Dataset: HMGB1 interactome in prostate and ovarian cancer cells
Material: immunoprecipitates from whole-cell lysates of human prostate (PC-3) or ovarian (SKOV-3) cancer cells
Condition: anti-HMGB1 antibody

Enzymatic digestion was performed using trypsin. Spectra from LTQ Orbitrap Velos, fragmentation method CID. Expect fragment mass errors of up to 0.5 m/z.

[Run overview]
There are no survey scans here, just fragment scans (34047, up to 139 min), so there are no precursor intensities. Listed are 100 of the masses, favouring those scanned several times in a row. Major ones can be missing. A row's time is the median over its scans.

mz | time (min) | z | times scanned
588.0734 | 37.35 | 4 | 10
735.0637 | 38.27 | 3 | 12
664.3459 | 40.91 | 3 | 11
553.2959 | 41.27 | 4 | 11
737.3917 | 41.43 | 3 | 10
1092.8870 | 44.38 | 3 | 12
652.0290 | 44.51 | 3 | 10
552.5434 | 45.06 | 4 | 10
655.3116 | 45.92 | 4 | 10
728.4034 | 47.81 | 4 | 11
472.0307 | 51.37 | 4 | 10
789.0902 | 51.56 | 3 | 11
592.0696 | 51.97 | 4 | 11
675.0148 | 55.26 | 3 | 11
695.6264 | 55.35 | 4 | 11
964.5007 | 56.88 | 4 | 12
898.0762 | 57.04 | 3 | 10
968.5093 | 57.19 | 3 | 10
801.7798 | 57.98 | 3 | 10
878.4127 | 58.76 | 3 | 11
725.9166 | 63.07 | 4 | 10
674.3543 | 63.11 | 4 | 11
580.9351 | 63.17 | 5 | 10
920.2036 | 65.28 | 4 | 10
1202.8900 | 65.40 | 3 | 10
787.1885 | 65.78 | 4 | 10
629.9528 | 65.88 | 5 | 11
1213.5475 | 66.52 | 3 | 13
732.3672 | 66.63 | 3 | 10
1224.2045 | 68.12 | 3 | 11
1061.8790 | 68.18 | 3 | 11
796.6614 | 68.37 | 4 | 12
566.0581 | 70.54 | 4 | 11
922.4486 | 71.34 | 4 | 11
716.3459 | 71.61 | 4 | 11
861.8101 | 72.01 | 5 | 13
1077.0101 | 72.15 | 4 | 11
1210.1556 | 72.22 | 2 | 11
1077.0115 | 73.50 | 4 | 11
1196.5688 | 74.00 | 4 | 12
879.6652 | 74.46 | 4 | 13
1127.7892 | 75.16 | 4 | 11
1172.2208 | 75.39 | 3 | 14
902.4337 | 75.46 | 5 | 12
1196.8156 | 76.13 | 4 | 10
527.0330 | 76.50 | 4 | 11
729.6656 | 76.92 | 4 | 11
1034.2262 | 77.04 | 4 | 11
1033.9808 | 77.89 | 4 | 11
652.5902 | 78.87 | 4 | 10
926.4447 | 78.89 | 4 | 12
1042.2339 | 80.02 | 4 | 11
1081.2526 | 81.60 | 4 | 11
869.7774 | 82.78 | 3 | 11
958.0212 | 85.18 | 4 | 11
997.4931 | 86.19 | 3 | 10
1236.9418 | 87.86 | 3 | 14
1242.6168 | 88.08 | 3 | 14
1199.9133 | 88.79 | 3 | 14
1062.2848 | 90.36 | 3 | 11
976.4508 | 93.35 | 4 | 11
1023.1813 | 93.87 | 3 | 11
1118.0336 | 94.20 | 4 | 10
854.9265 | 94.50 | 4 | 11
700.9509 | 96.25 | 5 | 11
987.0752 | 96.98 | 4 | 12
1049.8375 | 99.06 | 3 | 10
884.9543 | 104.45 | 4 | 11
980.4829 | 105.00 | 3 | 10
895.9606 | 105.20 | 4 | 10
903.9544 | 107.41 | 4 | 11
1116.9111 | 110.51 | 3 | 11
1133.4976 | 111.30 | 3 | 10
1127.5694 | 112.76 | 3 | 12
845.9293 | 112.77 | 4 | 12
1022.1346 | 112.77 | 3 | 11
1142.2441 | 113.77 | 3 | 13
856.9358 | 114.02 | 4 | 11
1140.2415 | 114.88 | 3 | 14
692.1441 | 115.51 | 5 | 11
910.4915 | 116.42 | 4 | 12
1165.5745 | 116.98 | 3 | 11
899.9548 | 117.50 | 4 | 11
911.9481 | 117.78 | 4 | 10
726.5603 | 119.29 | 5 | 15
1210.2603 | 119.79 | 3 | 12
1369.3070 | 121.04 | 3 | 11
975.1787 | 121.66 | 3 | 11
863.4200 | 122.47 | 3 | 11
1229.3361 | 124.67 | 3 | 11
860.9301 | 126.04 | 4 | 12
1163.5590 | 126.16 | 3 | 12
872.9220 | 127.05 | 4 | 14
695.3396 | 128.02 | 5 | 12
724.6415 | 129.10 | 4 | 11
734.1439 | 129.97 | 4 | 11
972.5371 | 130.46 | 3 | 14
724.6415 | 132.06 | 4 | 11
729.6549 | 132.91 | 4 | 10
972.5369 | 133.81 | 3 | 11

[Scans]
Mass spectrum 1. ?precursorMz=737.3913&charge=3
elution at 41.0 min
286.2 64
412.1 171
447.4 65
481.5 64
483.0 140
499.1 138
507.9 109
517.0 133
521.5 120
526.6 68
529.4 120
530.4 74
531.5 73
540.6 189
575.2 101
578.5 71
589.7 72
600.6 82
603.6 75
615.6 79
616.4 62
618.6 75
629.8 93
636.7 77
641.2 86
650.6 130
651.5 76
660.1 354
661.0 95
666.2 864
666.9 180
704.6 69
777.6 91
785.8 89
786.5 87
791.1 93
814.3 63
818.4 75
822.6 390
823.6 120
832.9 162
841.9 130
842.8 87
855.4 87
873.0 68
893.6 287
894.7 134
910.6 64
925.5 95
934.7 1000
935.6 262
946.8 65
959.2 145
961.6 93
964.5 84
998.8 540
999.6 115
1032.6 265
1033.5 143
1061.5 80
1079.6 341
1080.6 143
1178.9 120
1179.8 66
Assigned peaks:
y4 521.5
y7 +TAE 822.6
y8 +A 893.6
y8^2+ 447.4
y9 +A 964.5
y9^2+ 483.0
y10 +D 1079.6
y10^2+ 540.6
y11 +V 1178.9
y15^2+ 791.1
y16^2+ +T 841.9
y18^2+ +GE 934.7
y19^2+ +K 998.8
y19^3+ 666.2
b5 529.4
b9 961.6
b9^2+ 481.5
b10^2+ +A 517.0
b19^2+ 959.2
y18-H2O^2+ 925.5
b10-H2O^2+ 507.9
y5 or b13-H2O^2+ 650.6
b10 or b20^2+ 1032.6
y7 iso1 823.6
y8 iso1 894.7
y10 iso1 1080.6
y11 iso1 1179.8
Rank 1: TLKGETTTEAVDAATAEKVFK
Estimated confidence: 99%
Other candidates: nothing close
From: Immunoglobulin G-binding protein G (spg, P06654, Streptococcus sp.), a common contaminant

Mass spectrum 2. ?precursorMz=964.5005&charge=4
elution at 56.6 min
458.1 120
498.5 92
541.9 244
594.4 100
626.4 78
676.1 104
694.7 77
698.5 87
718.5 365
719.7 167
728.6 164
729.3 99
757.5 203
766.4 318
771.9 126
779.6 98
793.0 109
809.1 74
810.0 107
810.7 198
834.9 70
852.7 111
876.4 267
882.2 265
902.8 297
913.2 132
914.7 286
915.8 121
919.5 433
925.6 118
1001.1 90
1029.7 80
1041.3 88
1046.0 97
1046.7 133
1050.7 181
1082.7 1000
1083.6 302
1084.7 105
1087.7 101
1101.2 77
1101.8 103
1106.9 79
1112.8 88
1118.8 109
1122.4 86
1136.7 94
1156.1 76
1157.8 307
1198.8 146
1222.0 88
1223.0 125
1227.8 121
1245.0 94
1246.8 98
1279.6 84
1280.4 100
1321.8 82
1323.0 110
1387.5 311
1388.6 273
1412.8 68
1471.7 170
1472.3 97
Assigned peaks:
y6 718.5
y8 +PV 914.7
y8^2+ 458.1
y10 +PA 1082.7
y10^2+ 541.9
y13 +NSE 1412.8
y21^2+ 1118.8
b4 498.5
b5 +Q 626.4
b6 +M 757.5
b12^2+ 676.1
b15^2+ +PTA 810.7
b17^2+ +PS 902.8
b20^2+ +PAQ 1050.7
b21^2+ +T 1101.2
b22^2+ +L 1157.8
b25^2+ +ENS 1323.0
b26^2+ +E 1387.5
b28^2+ +PA 1471.7
b33^3+ 1156.1
b24^2+ or b11 1279.6
y8 iso1 915.8
y10 iso1 1083.6
Rank 1: RVEIQMPKPAEAPTAPSPAQTLENSEPAPVSQLQSR
Estimated confidence: 99%
Other candidates: nothing close
From: Septin-9 (SEPTIN9, Q9UHD8)

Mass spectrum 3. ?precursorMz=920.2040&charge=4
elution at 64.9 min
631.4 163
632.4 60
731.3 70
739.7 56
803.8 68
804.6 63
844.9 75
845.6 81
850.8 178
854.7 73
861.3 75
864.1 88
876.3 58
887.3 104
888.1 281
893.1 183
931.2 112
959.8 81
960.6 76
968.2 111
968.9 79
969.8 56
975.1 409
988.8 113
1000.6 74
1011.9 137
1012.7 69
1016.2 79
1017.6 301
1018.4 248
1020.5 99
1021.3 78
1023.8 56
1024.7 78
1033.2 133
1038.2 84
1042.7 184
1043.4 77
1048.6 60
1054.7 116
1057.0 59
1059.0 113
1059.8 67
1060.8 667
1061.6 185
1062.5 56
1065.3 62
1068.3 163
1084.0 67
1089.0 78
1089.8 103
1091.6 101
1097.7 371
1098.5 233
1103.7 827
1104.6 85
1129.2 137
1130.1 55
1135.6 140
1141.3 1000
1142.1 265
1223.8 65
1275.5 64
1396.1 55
Assigned peaks:
y13^2+ 739.7
y14^2+ +Q 803.8
y17^2+ +NTL 968.2
y19^2+ +AE 1068.3
y23^3+ 893.1
y26^3+ +EML 1017.6
b7 888.1
b9 +LQ 1129.2
b21^3+ 864.1
y19-H2O^2+ 1059.0
b9 iso1 1130.1
Rank 1: EKLQEEMLQREEAENTLQSFRQDVDNASLAR
Estimated confidence: 99%
Other candidates: nothing close
From: Vimentin (VIM, P08670)

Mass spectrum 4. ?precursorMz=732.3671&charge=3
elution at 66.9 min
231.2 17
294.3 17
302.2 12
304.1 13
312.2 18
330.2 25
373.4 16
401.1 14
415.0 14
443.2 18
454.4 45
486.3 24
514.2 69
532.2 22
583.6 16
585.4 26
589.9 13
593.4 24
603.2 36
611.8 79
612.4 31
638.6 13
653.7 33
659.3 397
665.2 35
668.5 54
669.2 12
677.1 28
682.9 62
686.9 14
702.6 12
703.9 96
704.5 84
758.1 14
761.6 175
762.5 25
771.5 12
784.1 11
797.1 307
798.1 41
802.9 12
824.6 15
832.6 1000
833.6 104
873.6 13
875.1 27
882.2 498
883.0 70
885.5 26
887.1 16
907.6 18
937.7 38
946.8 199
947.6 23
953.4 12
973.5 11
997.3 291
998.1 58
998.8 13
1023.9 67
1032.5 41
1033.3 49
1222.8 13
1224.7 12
Assigned peaks:
y5 593.4
y7^2+ +WK 454.4
y10^2+ +GEE 611.8
y11^2+ +L 668.5
y12^2+ +A 703.9
y13^2+ +D 761.6
y14^2+ +A 797.1
y15^2+ +A 832.6
y16^2+ +V 882.2
y17^2+ +E 946.8
y18^2+ +T 997.3
y18^3+ 665.2
y19^2+ +A 1032.5
b5 532.2
b5-H2O 514.2
b6-H2O 585.4
y11-H2O^2+ or y18-H2O^3+ 659.3
Rank 1: MATEVAADALGEEWKGYVVR
Estimated confidence: 99%
Other candidates: nothing close
From: Small ribosomal subunit protein eS6 (RPS6, P62753)

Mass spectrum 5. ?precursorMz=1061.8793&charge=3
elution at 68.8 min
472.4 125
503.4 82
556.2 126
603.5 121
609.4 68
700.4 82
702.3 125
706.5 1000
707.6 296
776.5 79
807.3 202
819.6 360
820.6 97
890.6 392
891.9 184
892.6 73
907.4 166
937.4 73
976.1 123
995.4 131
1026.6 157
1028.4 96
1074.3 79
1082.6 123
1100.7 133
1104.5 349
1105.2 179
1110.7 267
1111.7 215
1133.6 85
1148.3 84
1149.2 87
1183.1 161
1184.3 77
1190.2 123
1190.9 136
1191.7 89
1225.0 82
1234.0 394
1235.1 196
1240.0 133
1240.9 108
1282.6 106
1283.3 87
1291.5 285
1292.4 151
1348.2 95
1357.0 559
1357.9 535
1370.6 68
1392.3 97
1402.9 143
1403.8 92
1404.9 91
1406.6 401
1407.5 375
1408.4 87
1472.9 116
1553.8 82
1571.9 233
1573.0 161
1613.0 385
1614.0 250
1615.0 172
Assigned peaks:
y5 609.4
y6 +P 706.5
y7 +L 819.6
y8 +A 890.6
y10 +GY 1110.7
y10^2+ 556.2
y12 +YE 1402.9
y14 +PI 1613.0
y14^2+ 807.3
y16^2+ +TV 907.4
y20^2+ 1104.5
y22^2+ +GD 1190.2
y23^2+ +S 1234.0
y24^2+ +D 1291.5
y26^2+ +VM 1406.6
b6 603.5
b12 1133.6
b16 1571.9
b18^2+ +PI 891.9
b23^2+ 1183.1
b24^2+ +L 1240.0
b27^2+ +PHA 1392.3
b7-H2O 700.4
b16-H2O 1553.8
b5 or y4 472.4
y25^2+ or b26^2+ 1357.0
y6 iso1 707.6
y7 iso1 820.6
y10 iso1 1111.7
y12 iso1 1403.8
b16 iso1 1573.0
y14 iso1 1614.0
Rank 1: TTGIVMDSGDGVTHTVPIYEGYALPHAILR
Estimated confidence: 99%
Other candidates: nothing close
From: Actin, cytoplasmic 2 (ACTG1, P63261) (or a close relative)

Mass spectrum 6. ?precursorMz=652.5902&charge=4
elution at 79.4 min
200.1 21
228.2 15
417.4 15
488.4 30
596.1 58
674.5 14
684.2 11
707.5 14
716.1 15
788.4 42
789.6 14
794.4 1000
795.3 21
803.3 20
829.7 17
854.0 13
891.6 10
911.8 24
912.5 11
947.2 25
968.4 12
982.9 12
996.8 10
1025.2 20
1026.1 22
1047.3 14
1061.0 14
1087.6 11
Assigned peaks:
y3 +EIR 417.4
y6 +DAA 674.5
y16^2+ 947.2
y20^3+ 794.4
b17^2+ 1025.2
Rank 1: NLPYKVTQDELKEVFEDAAEIR
Estimated confidence: 90%
Other candidates: nothing close
From: Nucleolin (NCL, P19338)

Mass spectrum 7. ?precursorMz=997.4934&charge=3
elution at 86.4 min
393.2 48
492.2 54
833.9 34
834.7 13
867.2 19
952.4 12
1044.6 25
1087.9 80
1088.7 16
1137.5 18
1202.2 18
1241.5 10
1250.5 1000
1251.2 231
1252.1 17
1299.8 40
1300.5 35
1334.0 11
Assigned peaks:
y19^2+ 1087.9
y22^2+ +PEV 1250.5
y22^3+ 833.9
y23^2+ +V 1299.8
b3 +DNY 393.2
b4 +V 492.2
Rank 1: DNYVPEVSALDQEIIEVDPDTKEMLK
Estimated confidence: 60%
Other candidates: nothing close
From: Small ribosomal subunit protein eS17 (RPS17, P08708), if the peptide is right

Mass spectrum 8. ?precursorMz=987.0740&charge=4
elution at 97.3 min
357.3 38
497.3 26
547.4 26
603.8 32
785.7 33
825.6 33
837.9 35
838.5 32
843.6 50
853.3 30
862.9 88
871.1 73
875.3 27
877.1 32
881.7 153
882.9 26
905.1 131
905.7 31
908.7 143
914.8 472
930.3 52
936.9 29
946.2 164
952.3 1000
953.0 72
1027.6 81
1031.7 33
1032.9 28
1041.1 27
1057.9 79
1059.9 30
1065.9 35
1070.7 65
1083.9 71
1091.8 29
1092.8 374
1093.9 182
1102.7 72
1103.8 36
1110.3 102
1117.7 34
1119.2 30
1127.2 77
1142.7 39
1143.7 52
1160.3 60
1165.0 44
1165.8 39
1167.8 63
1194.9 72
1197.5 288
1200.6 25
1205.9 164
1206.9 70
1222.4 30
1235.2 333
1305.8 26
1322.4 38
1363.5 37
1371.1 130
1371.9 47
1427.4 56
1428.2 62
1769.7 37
Assigned peaks:
y3 +LPK 357.3
y8 881.7
y10 +PN 1092.8
y11 +L 1205.9
b19^2+ 1057.9
b21^2+ +TI 1165.0
b26^2+ 1371.1
b27^2+ +L 1427.4
b27^3+ 952.3
b27-H2O^3+ 946.2
y8 iso1 882.9
y10 iso1 1093.9
y11 iso1 1206.9
Rank 1: HLQLAIRNDEELNKLLGGVTIAQGGVLPNIQAVLLPK
Estimated confidence: 90%
Other candidates: nothing close
From: Histone H2AX (H2AX, P16104) (or a close relative)

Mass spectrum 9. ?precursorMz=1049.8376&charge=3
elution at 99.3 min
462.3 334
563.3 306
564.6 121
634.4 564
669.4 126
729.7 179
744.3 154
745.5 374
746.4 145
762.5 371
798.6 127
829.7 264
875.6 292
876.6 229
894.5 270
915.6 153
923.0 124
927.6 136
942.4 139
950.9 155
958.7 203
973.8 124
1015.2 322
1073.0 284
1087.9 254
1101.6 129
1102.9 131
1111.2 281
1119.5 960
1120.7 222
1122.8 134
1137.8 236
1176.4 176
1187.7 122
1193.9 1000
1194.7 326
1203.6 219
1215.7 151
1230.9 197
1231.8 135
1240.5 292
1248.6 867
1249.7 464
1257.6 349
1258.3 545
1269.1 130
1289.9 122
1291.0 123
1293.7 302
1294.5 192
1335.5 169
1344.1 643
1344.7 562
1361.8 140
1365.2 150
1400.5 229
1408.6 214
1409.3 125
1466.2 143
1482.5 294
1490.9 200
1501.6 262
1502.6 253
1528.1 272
Assigned peaks:
y4 462.3
y5 +T 563.3
y6 +A 634.4
y7 +Q 762.5
y8 +L 875.6
y10 +DE 1119.5
y11 +E 1248.6
y12 +L 1361.8
y13 +E 1490.9
y19^2+ 1111.2
y21^2+ +EE 1240.5
y22^2+ +V 1289.9
y25^2+ +EQQ 1482.5
b6 669.4
b7 +E 798.6
b8 +E 927.6
b14^2+ 829.7
b16^2+ +EL 950.9
b17^2+ +E 1015.2
b18^2+ +D 1073.0
b20^2+ +EL 1193.9
b21^2+ +Q 1257.6
b23^2+ +AT 1344.1
b24^2+ +E 1408.6
b26^2+ +DA 1501.6
y7-H2O 744.3
y10-H2O 1101.6
y12-NH3 or y23-H2O^2+ 1344.7
y10 iso1 1120.7
y11 iso1 1249.7
Rank 1: ALEQQVEEMKTQLEELEDELQATEDAK
Estimated confidence: 99%
Other candidates: nothing close
From: Myosin-9 (MYH9, P35579)

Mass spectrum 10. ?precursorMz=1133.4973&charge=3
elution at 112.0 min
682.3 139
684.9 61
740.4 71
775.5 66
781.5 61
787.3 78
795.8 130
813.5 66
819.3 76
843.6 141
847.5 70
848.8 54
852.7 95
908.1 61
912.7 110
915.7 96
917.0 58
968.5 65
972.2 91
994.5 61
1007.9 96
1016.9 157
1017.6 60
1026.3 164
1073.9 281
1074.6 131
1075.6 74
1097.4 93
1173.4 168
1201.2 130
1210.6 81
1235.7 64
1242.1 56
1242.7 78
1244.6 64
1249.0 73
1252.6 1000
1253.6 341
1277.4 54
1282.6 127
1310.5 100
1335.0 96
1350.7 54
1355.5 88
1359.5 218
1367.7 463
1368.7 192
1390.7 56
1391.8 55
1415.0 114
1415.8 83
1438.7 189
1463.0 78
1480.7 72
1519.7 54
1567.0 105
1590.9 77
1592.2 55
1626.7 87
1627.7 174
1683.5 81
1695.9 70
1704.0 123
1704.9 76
Assigned peaks:
y5 682.3
y6 +V 781.5
y7 +M 912.7
y10 +PEN 1252.6
y11 +D 1367.7
y12 +A 1438.7
y14 +EQ 1695.9
b11 1390.7
b12 +E 1519.7
b13 +A 1590.9
b13^2+ 795.8
b14 +I 1704.0
b14^2+ 852.7
b15^2+ +E 917.0
b17^2+ +QA 1016.9
b18^2+ +D 1073.9
b23^2+ 1359.5
b25^2+ +EN 1480.7
b14-H2O^2+ 843.6
b15-H2O^2+ 908.1
b16-H2O^2+ 972.2
y26^2+ or y13 1567.0
y10 iso1 1253.6
y11 iso1 1368.7
b11 iso1 1391.8
b14 iso1 1704.9
Rank 1: EHMPTLEEFFEEAIEQADPENMVENEYK
Estimated confidence: 99%
Other candidates: nothing close
From: THO complex subunit 1 (THOC1, Q96FV9)

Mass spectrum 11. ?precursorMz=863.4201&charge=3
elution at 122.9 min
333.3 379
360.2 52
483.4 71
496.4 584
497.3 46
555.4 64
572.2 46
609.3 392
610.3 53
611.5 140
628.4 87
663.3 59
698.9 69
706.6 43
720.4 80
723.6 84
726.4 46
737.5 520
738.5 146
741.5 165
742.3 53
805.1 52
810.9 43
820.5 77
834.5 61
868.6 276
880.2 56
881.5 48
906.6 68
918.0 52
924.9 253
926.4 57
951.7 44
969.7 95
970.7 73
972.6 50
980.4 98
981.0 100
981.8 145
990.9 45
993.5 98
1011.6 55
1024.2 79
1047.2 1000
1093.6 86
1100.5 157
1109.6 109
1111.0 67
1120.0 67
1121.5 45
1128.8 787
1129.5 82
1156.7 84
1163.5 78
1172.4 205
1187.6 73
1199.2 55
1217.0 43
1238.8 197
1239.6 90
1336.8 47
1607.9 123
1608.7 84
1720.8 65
Assigned peaks:
y3 +SAR 333.3
y4 +Y 496.4
y5 +L 609.3
y6 +Q 737.5
y7 +M 868.6
y9 +QL 1109.6
y9^2+ 555.4
y10 +E 1238.8
y15^2+ 924.9
y16^2+ +L 981.0
y20^2+ 1217.0
b6 628.4
b7 +L 741.5
b9 +LD 969.7
b10 +M 1100.5
b11 +S 1187.6
b14 +YEQ 1607.9
b15 +L 1720.8
b17^2+ +MQ 990.9
b18^2+ +L 1047.2
b19^2+ +Y 1128.8
b20^2+ +S 1172.4
y6-NH3 720.4
y18-H2O^2+ 1093.6
b7-H2O 723.6
b9-H2O 951.7
y4 iso1 497.3
y6 iso1 738.5
b7 iso1 742.3
b9 iso1 970.7
y10 iso1 1239.6
b14 iso1 1608.7
Rank 1: GVDLDQLLDMSYEQLMQLYSAR
Estimated confidence: 99%
Other candidates: nothing close
From: Small ribosomal subunit protein uS19 (RPS15, P62841)

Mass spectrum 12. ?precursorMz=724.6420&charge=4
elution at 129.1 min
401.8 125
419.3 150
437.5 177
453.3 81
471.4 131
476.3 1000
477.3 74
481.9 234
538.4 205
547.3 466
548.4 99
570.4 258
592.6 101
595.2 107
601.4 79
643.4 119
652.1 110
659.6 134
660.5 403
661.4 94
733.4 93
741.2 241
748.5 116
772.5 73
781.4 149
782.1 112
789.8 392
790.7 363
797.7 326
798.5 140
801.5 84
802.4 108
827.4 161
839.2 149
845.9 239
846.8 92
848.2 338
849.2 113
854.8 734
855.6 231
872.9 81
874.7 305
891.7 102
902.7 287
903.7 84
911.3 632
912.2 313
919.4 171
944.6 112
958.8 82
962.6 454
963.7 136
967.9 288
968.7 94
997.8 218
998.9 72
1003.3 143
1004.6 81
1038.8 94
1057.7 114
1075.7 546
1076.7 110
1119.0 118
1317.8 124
Assigned peaks:
y4 419.3
y5 +G 476.3
y6 +A 547.3
y7 +L 660.5
y12^2+ 601.4
y13^2+ +T 652.1
y15^2+ +YL 789.8
y16^2+ +E 854.8
y17^2+ +L 911.3
y18^2+ +I 967.9
y19^2+ +A 1003.3
y20^2+ +A 1038.8
b6 471.4
b7 +V 570.4
b8 +Y 733.4
b10 +SA 891.7
b11 +A 962.6
b12 +I 1075.7
b14 +LE 1317.8
b14^2+ 659.6
b15^2+ +Y 741.2
b16^2+ +L 797.7
b17^2+ +T 848.2
b20^2+ +AEV 997.8
y7-NH3 643.4
y8-NH3 772.5
b6-H2O 453.3
b11-H2O 944.6
b12-H2O 1057.7
b17-H2O^2+ 839.2
b18-H2O^2+ 874.7
y9 or y17-NH3^2+ 902.7
y5 iso1 477.3
y6 iso1 548.4
y7 iso1 661.4
b11 iso1 963.7
b12 iso1 1076.7
Rank 1: VGATAAVYSAAILEYLTAEVLELAGNASK
Estimated confidence: 99%
Other candidates: nothing close
From: Histone H2A.Z (H2AZ1, P0C0S5) (or a close relative)

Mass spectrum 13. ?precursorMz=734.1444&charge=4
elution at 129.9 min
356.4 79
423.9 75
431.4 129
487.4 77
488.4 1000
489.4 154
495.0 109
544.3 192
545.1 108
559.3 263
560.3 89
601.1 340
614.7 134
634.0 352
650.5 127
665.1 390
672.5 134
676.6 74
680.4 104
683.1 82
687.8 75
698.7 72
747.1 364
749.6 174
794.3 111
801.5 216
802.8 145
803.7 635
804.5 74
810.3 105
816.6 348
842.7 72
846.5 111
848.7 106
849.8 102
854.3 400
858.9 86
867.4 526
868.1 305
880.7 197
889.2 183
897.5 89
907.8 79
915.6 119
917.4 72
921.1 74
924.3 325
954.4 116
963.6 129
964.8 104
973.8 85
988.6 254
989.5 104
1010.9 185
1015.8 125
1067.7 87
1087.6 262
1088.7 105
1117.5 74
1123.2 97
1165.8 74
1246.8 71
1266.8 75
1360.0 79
Assigned peaks:
y4 431.4
y5 +G 488.4
y6 +A 559.3
y7 +L 672.5
y8 +E 801.5
y12^2+ 614.7
y16^2+ 867.4
y17^2+ +L 924.3
y18^2+ +V 973.8
b5 356.4
b9 846.5
b9^2+ 423.9
b10 +A 917.4
b11 +A 988.6
b11^2+ 495.0
b12 +V 1087.6
b13^2+ +L 601.1
b15^2+ +EY 747.1
b16^2+ +L 803.7
b17^2+ +T 854.3
b19^2+ +AE 954.4
b20^2+ +I 1010.9
b18-H2O^2+ 880.7
y13^2+ or b14^2+ 665.1
y5 iso1 489.4
y6 iso1 560.3
b11 iso1 989.5
b12 iso1 1088.7
Rank 1: VGAGAPVYMAAVLEYLTAEILELAGNAAR
Estimated confidence: 99%
Other candidates: nothing close
From: Histone H2A type 2-A (H2AC18, Q6FI13) (or a close relative)

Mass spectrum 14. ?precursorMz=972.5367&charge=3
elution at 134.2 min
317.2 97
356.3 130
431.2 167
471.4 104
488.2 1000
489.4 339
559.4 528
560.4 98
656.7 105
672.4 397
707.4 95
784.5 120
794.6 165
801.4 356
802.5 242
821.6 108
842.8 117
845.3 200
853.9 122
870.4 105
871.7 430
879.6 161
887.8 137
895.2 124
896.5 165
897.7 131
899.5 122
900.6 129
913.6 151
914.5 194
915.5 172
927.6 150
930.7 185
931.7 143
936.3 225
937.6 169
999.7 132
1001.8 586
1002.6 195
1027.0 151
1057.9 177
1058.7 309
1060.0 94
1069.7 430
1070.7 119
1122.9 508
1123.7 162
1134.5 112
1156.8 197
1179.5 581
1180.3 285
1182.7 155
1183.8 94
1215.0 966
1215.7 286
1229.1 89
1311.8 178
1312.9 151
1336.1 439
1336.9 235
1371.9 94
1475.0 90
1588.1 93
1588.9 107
Assigned peaks:
y3 +AAR 317.2
y4 +N 431.2
y5 +G 488.2
y6 +A 559.4
y7 +L 672.4
y8 +E 801.4
y9 +L 914.5
y11 +EI 1156.8
b5 356.3
b10 899.5
b12 +AV 1069.7
b14 +LE 1311.8
b14^2+ 656.7
b17^2+ +YLT 845.3
b20^2+ +AEI 1001.8
b22^2+ +LE 1122.9
b23^2+ +L 1179.5
b24^2+ +A 1215.0
b27^2+ +GNA 1336.1
y9-H2O 896.5
b18-H2O^2+ 871.7
b13 or y22^2+ 1182.7
y5 iso1 489.4
y6 iso1 560.4
b12 iso1 1070.7
b14 iso1 1312.9
Rank 1: VGAGAPVYLAAVLEYLTAEILELAGNAAR
Estimated confidence: 99%
Other candidates: nothing close
From: Histone H2A type 1-D (H2AC7, P20671) (or a close relative)

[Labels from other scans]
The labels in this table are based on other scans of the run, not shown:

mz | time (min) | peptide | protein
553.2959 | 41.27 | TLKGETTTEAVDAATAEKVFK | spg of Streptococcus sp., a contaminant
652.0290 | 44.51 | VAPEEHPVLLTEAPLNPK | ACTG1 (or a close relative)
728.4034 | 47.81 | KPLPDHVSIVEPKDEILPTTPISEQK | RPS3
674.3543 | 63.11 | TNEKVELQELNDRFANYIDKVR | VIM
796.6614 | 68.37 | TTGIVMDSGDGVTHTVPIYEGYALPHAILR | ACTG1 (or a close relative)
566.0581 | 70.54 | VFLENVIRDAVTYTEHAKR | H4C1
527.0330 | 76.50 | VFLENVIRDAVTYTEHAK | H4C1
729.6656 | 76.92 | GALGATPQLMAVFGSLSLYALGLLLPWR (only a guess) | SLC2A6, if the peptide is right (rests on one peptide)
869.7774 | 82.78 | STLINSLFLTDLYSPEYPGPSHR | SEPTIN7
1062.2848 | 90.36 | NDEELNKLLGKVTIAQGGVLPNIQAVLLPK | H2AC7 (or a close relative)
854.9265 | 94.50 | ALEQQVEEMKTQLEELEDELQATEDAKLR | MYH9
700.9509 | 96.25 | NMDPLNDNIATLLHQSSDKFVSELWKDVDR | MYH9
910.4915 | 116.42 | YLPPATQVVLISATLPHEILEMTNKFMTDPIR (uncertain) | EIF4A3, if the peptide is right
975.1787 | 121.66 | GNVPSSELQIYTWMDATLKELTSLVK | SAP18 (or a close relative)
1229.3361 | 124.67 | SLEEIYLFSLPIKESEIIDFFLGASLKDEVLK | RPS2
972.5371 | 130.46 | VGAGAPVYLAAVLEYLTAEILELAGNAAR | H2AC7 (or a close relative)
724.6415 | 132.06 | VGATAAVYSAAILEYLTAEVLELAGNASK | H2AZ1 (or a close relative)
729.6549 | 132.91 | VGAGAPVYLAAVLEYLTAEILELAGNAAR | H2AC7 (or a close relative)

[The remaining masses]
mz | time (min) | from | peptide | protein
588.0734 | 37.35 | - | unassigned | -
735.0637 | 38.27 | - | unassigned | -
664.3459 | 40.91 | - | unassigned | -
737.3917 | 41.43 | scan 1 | TLKGETTTEAVDAATAEKVFK | spg of Streptococcus sp., a contaminant
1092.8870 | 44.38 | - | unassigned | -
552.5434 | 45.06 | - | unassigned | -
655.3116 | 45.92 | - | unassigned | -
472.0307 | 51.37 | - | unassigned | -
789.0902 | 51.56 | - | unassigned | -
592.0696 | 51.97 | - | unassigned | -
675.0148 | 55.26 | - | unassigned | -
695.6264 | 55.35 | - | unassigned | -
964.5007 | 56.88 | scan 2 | RVEIQMPKPAEAPTAPSPAQTLENSEPAPVSQLQSR | SEPTIN9
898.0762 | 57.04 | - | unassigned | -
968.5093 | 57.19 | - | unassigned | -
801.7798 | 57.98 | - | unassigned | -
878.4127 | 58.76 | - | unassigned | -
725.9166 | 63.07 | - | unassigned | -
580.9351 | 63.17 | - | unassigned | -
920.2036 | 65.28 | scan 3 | EKLQEEMLQREEAENTLQSFRQDVDNASLAR | VIM
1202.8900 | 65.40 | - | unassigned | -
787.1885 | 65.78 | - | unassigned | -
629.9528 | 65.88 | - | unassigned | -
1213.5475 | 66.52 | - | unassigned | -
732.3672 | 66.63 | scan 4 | MATEVAADALGEEWKGYVVR | RPS6
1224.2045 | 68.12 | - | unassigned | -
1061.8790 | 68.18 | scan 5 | TTGIVMDSGDGVTHTVPIYEGYALPHAILR | ACTG1 (or a close relative)
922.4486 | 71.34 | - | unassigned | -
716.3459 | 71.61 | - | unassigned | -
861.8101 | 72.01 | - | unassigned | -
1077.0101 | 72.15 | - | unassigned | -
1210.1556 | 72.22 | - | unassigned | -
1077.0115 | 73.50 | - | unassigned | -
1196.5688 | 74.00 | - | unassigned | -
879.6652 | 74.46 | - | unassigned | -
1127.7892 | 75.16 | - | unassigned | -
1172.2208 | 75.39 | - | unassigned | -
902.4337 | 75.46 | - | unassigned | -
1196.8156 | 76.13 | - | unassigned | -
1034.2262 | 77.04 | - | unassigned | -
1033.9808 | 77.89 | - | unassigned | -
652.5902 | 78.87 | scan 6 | NLPYKVTQDELKEVFEDAAEIR | NCL
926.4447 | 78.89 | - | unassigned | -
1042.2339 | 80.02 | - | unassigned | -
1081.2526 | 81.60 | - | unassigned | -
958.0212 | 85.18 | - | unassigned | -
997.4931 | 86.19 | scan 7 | DNYVPEVSALDQEIIEVDPDTKEMLK (uncertain) | RPS17, if the peptide is right
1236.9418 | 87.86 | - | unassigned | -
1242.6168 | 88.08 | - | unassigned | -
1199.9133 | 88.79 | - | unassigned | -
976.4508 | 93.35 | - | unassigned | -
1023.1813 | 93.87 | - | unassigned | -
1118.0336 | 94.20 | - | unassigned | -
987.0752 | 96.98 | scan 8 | HLQLAIRNDEELNKLLGGVTIAQGGVLPNIQAVLLPK | H2AX (or a close relative)
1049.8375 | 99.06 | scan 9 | ALEQQVEEMKTQLEELEDELQATEDAK | MYH9
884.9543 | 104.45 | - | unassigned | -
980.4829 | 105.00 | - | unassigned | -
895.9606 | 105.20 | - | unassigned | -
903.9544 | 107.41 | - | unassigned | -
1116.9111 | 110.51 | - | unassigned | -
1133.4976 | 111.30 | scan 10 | EHMPTLEEFFEEAIEQADPENMVENEYK | THOC1
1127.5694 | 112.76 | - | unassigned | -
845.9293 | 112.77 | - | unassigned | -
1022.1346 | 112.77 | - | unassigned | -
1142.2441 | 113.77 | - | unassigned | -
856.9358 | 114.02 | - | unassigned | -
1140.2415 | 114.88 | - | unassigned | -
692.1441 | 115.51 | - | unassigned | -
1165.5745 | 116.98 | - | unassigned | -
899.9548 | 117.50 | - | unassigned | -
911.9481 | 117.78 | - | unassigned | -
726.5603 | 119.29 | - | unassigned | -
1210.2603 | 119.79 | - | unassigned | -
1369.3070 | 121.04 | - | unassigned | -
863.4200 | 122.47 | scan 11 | GVDLDQLLDMSYEQLMQLYSAR | RPS15
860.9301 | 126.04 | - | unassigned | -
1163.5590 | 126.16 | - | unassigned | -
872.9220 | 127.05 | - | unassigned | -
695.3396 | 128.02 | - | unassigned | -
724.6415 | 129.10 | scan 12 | VGATAAVYSAAILEYLTAEVLELAGNASK | H2AZ1 (or a close relative)
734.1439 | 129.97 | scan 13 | VGAGAPVYMAAVLEYLTAEILELAGNAAR | H2AC18 (or a close relative)
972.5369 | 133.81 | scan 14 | VGAGAPVYLAAVLEYLTAEILELAGNAAR | H2AC7 (or a close relative)

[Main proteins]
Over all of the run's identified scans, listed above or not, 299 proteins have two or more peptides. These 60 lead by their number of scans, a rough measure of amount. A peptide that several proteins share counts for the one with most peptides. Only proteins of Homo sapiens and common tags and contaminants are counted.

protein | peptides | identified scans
Histone H2A type 1-D (H2AC7, P20671) (or a close relative) | 35 | 999
Histone H4 (H4C1, P62805) | 41 | 635
Myosin-9 (MYH9, P35579) | 113 | 618
Immunoglobulin G-binding protein G (spg, P06654, Streptococcus sp.), a common contaminant | 42 | 462
Vimentin (VIM, P08670) | 58 | 412
Serine protease 1 (PRSS1, P00760, Bos taurus), a common contaminant | 16 | 328
Histone H2B type 1-D (H2BC5, P58876) (or a close relative) | 15 | 294
Nucleolin (NCL, P19338) | 36 | 272
Septin-2 (SEPTIN2, Q15019) | 30 | 210
Septin-9 (SEPTIN9, Q9UHD8) | 42 | 205
Histone H2A.Z (H2AZ1, P0C0S5) (or a close relative) | 8 | 203
Actin, cytoplasmic 2 (ACTG1, P63261) | 27 | 201
Histone H3.1 (H3C1, P68431) | 2 | 197
Large ribosomal subunit protein uL3 (RPL3, P39023) | 23 | 180
Large ribosomal subunit protein uL4 (RPL4, P36578) | 29 | 174
Large ribosomal subunit protein eL6 (RPL6, Q02878) | 23 | 156
Small ribosomal subunit protein uS3 (RPS3, P23396) | 24 | 141
Septin-7 (SEPTIN7, Q16181) | 25 | 139
Histone H3.2 (H3C15, Q71DI3) | 2 | 128
Thyroid hormone receptor-associated protein 3 (THRAP3, Q9Y2W1) | 25 | 121
Neuroblast differentiation-associated protein AHNAK (AHNAK, Q09666) | 54 | 117
Histone H3.3 (H3-3A, P84243) | 16 | 114
Small ribosomal subunit protein uS15 (RPS13, P62277) | 20 | 112
Small ribosomal subunit protein eS1 (RPS3A, P61247) | 27 | 108
Small ribosomal subunit protein uS19 (RPS15, P62841) | 9 | 108
Small ribosomal subunit protein eS8 (RPS8, P62241) | 23 | 105
Small ribosomal subunit protein uS5 (RPS2, P15880) | 18 | 102
Large ribosomal subunit protein uL30 (RPL7, P18124) | 26 | 101
Tubulin beta chain (TUBB, P07437) | 25 | 101
Bcl-2-associated transcription factor 1 (BCLAF1, Q9NYF8) | 21 | 98
Small ribosomal subunit protein eS4, X isoform (RPS4X, P62701) | 26 | 97
Small ribosomal subunit protein eS12 (RPS12, P25398) | 14 | 97
RNA-binding motif protein, X chromosome (RBMX, P38159) | 22 | 96
Small ribosomal subunit protein uS9 (RPS16, P62249) | 18 | 93
Small ribosomal subunit protein eS24 (RPS24, P62847) | 11 | 92
Histone H2A type 2-A (H2AC18, Q6FI13) (or a close relative) | 4 | 89
GRAM domain-containing protein 2B (GRAMD2B, Q96HH9) | 19 | 88
Small ribosomal subunit protein eS6 (RPS6, P62753) | 14 | 88
Small ribosomal subunit protein uS13 (RPS18, P62269) | 18 | 84
High mobility group protein B1 (HMGB1, P09429) | 13 | 84
Large ribosomal subunit protein uL18 (RPL5, P46777) | 21 | 83
Src substrate cortactin (CTTN, Q14247) | 22 | 80
Small ribosomal subunit protein eS10 (RPS10, P46783) | 14 | 80
Plectin (PLEC, Q15149) | 35 | 79
Large ribosomal subunit protein eL8 (RPL7A, P62424) | 17 | 79
Nucleophosmin (NPM1, P06748) | 14 | 78
Histone H2AX (H2AX, P16104) (or a close relative) | 4 | 76
Poly [ADP-ribose] polymerase 1 (PARP1, P09874) | 22 | 74
Large ribosomal subunit protein eL13 (RPL13, P26373) | 19 | 74
Keratin, type II cytoskeletal 1 (KRT1, P04264), a common contaminant | 18 | 74
Histone H2A type 1-B/E (H2AC4, P04908) (or a close relative) | 3 | 73
Septin-11 (SEPTIN11, Q9NVA2) | 16 | 72
Small ribosomal subunit protein uS4 (RPS9, P46781) | 21 | 71
Large ribosomal subunit protein uL10 (RPLP0, P05388) | 14 | 70
ATP-dependent RNA helicase DDX3X (DDX3X, O00571) | 20 | 68
Small ribosomal subunit protein eS19 (RPS19, P39019) | 14 | 66
Large ribosomal subunit protein uL15 (RPL27A, P46776) | 10 | 65
Matrin-3 (MATR3, P43243) | 13 | 64
Small ribosomal subunit protein uS12 (RPS23, P62266) | 10 | 62
Large ribosomal subunit protein eL15 (RPL15, P61313) | 10 | 62